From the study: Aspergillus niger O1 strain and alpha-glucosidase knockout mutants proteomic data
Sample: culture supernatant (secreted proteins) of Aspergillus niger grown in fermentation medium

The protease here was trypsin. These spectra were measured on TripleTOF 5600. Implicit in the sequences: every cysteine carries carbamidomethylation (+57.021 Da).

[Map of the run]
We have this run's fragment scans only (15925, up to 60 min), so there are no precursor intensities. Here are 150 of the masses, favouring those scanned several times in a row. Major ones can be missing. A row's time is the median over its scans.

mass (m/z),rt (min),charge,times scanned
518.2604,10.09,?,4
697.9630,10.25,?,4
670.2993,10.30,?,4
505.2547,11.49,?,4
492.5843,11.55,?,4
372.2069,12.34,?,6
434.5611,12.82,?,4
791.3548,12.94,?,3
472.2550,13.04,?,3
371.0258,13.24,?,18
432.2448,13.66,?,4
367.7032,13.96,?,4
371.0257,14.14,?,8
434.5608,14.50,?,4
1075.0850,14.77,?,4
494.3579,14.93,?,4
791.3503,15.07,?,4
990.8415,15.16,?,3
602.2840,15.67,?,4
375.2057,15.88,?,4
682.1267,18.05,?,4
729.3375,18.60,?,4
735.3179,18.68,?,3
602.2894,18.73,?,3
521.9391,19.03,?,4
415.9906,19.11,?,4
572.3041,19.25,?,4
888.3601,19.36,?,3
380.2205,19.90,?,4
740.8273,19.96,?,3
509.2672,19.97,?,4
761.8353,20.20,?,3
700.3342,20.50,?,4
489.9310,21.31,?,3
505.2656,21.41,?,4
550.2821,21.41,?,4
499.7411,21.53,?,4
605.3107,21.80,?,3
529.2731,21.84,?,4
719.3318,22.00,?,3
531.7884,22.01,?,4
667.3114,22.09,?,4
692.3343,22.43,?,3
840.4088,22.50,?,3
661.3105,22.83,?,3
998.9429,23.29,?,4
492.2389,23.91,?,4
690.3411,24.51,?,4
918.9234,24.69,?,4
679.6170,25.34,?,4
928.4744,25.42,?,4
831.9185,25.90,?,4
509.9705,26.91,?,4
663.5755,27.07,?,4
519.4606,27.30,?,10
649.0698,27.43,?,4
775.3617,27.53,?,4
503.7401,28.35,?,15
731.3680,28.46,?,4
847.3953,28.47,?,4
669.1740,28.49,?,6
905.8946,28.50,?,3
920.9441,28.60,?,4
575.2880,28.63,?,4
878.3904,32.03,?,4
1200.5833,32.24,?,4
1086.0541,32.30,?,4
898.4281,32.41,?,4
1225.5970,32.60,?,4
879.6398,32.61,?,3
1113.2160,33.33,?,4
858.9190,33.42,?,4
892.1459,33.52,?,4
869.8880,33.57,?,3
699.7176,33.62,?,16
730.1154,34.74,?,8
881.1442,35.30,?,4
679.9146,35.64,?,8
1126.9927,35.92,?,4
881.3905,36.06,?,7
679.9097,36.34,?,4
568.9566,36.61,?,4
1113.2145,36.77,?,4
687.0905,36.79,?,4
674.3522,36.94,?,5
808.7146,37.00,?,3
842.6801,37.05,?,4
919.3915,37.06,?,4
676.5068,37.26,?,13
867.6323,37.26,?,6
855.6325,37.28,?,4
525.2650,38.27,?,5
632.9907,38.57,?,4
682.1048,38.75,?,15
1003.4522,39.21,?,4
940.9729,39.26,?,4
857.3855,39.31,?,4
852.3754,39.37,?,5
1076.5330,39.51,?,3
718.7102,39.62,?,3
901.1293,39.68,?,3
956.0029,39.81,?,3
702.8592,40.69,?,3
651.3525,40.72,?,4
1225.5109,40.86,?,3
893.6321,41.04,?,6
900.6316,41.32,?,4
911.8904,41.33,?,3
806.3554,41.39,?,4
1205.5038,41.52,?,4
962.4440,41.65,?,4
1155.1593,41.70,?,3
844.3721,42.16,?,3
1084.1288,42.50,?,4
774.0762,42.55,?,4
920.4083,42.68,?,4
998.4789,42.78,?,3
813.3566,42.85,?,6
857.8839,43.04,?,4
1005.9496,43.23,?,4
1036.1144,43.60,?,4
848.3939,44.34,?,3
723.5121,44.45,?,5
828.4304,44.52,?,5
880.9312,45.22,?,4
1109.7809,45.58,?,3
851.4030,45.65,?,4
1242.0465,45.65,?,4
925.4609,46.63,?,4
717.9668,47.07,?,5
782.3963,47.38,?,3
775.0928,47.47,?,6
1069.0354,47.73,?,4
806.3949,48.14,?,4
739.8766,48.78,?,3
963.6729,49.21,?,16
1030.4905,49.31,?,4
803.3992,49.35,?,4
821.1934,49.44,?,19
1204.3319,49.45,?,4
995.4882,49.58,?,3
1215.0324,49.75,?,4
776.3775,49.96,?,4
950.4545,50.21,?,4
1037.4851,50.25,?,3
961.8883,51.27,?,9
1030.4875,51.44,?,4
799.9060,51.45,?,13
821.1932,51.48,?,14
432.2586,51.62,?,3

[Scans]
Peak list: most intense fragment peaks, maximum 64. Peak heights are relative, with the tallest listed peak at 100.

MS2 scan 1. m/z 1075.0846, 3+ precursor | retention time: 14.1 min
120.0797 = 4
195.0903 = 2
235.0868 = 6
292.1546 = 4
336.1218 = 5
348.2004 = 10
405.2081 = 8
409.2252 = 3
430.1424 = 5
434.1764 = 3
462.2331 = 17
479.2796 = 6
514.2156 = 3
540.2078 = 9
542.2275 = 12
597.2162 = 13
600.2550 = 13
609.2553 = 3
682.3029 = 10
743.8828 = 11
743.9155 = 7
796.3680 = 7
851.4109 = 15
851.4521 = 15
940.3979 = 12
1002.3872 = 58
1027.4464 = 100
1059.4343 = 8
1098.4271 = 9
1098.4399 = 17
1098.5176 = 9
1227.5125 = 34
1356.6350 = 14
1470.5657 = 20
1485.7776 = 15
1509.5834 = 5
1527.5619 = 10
First choice: GGSGGSHGGGSGFGGESGGSYGGGEEASGSGGGYGGGSGK
Confidence in the match: probable
From: Keratin, type I cytoskeletal 9 (KRT9, P35527, Homo sapiens) (or a close relative), a common contaminant
Fragment assignments: {"120.0797": "immonium F", "348.2004": "y4", "405.2081": "y5", "462.2331": "y6", "514.2156": "y13(2+)", "540.2078": "b7", "597.2162": "b8", "682.3029": "y8", "796.3680": "y10", "940.3979": "y12", "1002.3872": "b13", "1027.4464": "y13", "1059.4343": "b14", "1098.4399": "b15-H2O", "1098.5176": "y14", "1227.5125": "y15", "1470.5657": "y18", "1509.5834": "y19-H2O", "1527.5619": "y19"}

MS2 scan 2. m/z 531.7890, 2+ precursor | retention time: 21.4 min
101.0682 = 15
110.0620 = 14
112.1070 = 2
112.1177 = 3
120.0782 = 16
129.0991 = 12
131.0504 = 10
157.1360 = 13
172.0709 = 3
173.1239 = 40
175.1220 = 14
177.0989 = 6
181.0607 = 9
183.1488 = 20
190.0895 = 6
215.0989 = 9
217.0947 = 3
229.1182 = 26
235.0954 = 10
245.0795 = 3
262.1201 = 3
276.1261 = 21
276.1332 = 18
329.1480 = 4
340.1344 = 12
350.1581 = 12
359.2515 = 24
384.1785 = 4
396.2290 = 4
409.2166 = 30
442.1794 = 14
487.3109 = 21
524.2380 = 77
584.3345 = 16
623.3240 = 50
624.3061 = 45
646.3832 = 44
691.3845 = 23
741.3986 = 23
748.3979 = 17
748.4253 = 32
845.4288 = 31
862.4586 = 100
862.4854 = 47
First choice: TVNGGFQIAR
Confidence in the match: secure
From: Contig An04c0070, genomic contig (An04g01230, A2QHW0)
Fragment assignments: {"120.0782": "immonium F", "173.1239": "a2", "175.1220": "y1", "262.1201": "internal GGF", "359.2515": "y3", "487.3109": "y4", "691.3845": "y6", "748.3979": "y7", "845.4288": "y8-NH3", "862.4586": "y8"}

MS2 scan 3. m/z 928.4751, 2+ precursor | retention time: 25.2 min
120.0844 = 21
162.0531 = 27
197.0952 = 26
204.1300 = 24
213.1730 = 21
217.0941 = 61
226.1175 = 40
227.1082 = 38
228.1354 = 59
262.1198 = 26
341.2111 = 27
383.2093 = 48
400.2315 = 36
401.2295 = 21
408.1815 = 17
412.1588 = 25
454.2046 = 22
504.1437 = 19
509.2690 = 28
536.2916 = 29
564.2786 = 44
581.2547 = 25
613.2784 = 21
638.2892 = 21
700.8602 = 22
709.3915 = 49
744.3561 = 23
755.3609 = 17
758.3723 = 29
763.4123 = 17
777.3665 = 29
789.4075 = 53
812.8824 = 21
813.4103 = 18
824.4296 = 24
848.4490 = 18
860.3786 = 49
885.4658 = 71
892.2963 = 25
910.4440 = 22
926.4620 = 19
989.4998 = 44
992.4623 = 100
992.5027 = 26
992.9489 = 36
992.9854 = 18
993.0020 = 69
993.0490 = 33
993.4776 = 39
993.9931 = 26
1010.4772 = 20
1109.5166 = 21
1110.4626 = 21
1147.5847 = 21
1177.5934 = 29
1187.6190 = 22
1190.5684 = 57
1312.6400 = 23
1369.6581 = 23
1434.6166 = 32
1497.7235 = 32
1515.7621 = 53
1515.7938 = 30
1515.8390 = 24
First choice: AGVIPESLHQDTVGTFGK
Confidence in the match: probable
From: Contig An02c0010, genomic contig (An02g00190, A2QBI7)
Fragment assignments: {"204.1300": "y2", "228.1354": "b3", "341.2111": "b4", "509.2690": "y5", "700.8602": "y13-H2O(2+)", "709.3915": "y7", "744.3561": "b15-H2O(2+)", "758.3723": "y14(2+)", "824.4296": "y8", "1147.5847": "b11", "1497.7235": "y14-H2O", "1515.7621": "y14"}

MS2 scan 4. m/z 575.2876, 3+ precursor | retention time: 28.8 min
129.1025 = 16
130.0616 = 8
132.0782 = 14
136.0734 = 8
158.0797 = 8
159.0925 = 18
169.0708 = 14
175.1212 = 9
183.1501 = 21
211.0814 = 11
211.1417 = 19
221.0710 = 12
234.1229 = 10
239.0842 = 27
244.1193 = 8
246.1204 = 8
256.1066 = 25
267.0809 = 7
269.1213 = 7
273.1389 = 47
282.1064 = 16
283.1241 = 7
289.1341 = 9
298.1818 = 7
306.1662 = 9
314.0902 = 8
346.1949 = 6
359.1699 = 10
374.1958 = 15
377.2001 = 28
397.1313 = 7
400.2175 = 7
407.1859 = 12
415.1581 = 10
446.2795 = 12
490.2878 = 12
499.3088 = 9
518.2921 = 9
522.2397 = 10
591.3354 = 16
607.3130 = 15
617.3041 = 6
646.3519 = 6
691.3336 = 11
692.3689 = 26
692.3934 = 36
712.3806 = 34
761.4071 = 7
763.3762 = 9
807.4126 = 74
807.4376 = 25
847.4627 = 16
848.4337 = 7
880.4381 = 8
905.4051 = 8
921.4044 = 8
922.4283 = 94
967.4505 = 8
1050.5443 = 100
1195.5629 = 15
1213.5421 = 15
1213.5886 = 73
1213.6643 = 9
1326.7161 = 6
First choice: NWPIYKDDTTIAMR
Confidence in the match: secure
From: Alpha-amylase (amyA, A2QL05)
Fragment assignments: {"136.0734": "immonium Y", "159.0925": "immonium W", "175.1212": "y1", "273.1389": "a2", "283.1241": "b2-H2O", "289.1341": "y2-NH3", "306.1662": "y2", "377.2001": "y3", "490.2878": "y4", "591.3354": "y5", "607.3130": "y10(2+)", "692.3689": "y6", "712.3806": "y12(2+)", "807.4126": "y7", "905.4051": "y8-NH3", "922.4283": "y8", "1050.5443": "y9", "1195.5629": "y10-H2O", "1213.5886": "y10", "1326.7161": "y11"}

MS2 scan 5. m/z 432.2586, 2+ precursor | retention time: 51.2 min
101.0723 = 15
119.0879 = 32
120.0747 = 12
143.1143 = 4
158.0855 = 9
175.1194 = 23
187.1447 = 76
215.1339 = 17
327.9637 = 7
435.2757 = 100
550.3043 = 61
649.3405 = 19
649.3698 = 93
First choice: TLVDLFR
Confidence in the match: secure
From: Glucoamylase (GLAA, P69328)
Fragment assignments: {"175.1194": "y1", "187.1447": "a2", "215.1339": "b2", "435.2757": "y3", "550.3043": "y4", "649.3698": "y5"}

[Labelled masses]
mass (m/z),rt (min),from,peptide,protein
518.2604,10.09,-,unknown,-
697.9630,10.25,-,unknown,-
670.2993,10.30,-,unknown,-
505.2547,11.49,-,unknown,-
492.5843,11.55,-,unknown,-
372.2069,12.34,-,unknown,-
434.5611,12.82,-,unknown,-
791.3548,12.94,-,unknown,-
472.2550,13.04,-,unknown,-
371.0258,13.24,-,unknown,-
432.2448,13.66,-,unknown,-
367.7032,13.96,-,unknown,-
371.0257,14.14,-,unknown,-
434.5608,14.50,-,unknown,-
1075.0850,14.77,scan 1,GGSGGSHGGGSGFGGESGGSYGGGEEASGSGGGYGGGSGK,"KRT9 of Homo sapiens (or a close relative), a contaminant"
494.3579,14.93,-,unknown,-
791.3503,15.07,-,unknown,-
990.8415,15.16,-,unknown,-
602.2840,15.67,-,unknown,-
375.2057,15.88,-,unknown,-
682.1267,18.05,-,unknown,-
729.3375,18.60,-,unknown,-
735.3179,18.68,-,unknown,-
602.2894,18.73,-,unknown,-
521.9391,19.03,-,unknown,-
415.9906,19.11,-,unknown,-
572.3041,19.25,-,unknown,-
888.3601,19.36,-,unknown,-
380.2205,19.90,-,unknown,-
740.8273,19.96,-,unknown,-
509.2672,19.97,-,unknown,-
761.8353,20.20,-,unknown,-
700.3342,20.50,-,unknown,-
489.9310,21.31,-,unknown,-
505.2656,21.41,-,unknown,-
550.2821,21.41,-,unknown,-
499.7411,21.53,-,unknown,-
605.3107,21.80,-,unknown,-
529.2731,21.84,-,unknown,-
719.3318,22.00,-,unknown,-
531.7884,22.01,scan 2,TVNGGFQIAR,"Contig An04c0070, genomic contig (A2QHW0)"
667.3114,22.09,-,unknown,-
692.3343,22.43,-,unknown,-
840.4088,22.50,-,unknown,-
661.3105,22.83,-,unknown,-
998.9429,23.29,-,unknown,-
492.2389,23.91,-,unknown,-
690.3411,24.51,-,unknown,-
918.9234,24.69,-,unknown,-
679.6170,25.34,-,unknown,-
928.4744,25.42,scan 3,AGVIPESLHQDTVGTFGK,"Contig An02c0010, genomic contig (A2QBI7)"
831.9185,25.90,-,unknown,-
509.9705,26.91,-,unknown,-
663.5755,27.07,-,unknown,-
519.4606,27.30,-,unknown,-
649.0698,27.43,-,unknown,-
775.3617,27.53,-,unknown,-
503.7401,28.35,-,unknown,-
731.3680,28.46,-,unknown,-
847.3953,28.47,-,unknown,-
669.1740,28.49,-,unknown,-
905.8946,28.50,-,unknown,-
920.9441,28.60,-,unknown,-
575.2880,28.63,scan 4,NWPIYKDDTTIAMR,amyA
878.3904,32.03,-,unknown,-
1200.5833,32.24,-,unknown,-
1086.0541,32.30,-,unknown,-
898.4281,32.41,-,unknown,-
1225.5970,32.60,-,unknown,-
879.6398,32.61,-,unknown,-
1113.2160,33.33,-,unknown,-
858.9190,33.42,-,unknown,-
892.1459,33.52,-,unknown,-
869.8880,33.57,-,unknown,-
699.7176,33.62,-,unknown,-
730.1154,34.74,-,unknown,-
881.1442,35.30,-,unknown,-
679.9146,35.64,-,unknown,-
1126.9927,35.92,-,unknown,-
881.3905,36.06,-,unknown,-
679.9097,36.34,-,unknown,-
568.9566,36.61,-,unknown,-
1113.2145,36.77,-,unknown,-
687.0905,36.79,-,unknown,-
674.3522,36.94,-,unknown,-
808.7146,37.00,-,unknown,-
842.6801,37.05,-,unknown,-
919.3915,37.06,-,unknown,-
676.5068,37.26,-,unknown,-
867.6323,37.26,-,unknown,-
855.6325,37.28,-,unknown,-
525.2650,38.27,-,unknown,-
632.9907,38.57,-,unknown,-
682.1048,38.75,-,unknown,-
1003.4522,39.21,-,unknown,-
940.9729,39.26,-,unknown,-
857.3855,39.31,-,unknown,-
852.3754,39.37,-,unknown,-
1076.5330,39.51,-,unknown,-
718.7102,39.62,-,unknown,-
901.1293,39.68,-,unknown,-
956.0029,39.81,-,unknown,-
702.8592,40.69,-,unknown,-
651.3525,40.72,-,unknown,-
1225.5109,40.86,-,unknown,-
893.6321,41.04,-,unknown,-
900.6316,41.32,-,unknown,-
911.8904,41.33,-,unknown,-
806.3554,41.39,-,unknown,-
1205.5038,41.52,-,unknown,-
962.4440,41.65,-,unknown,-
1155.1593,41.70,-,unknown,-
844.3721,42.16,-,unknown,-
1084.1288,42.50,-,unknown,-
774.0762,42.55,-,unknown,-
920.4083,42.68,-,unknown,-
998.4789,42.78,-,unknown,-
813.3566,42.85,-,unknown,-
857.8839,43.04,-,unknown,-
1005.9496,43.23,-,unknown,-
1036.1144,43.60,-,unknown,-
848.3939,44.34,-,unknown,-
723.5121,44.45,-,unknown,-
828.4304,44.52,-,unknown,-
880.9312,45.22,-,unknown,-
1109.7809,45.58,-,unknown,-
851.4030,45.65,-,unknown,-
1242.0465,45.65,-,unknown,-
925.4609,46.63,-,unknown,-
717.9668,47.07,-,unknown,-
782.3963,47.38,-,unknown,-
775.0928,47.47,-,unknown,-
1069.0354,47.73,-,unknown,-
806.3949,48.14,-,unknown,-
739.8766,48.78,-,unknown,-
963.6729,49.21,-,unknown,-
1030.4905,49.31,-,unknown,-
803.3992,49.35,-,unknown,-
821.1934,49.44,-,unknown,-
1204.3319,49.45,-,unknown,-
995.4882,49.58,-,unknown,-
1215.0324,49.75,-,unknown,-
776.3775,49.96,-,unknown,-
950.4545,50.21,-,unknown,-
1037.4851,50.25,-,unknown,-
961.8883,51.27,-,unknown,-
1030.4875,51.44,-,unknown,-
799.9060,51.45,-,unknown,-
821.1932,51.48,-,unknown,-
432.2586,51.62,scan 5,TLVDLFR,GLAA

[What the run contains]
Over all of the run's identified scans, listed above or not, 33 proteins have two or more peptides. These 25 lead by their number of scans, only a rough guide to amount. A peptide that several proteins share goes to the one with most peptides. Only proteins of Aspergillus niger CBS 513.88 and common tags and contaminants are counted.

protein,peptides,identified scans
"Glucoamylase (GLAA, P69328)",18,269
"alpha-amylase (An11g03340, A2QW02)",8,69
"Alpha-amylase (amyA, A2QL05)",17,36
"Keratin, type I cytoskeletal 9 (KRT9, P35527, Homo sapiens), a common contaminant",12,28
"Probable alpha-galactosidase B (aglB, A2QEJ9)",4,22
"Keratin, type II cytoskeletal 1 (KRT1, P04264, Homo sapiens), a common contaminant",14,18
"Contig An03c0200, genomic contig (An03g06270, A2QHB3)",12,13
"Beta-mannosidase A (mndA, A2QWU9)",6,13
"Contig An03c0160, genomic contig (An03g05200, A2QH12)",5,10
"Contig An02c0010, genomic contig (An02g00190, A2QBI7)",5,9
"Endoglucanase A eglA-Aspergillus niger (eglA, A2R322)",5,9
"Catalase (An01g01550, A2Q7Q4)",7,8
"Contig An04c0070, genomic contig (An04g01230, A2QHW0)",4,8
"Keratin, type I cytoskeletal 10 (KRT10, P13645, Homo sapiens), a common contaminant",7,7
"tripeptidyl-peptidase II (An06g00190, A2QL74)",7,7
"Contig An01c0470, genomic contig (An01g14730, A2QBC2)",5,7
"tripeptidyl-peptidase II (An14g02470, A2R2Z3)",4,6
"6-methylsalicylate decarboxylase (An08g09710, A5ABB5)",3,6
"Trypsin (P00761, Sus scrofa), a common contaminant",3,5
"Beta-galactosidase A (lacA, A2QAN3)",4,4
"Keratin, type II cytoskeletal 2 epidermal (KRT2, P35908, Homo sapiens), a common contaminant",4,4
"Beta-fructofuranosidase suc1-Aspergillus niger (suc1, A2QSK6)",3,4
"Probable alpha-galactosidase A (aglA, A2QL72)",2,4
"Keratin, type I cytoskeletal 14 (KRT14, P02533, Homo sapiens), a common contaminant",3,3
"Contig An03c0040, genomic contig (An03g01290, A2QFZ2)",3,3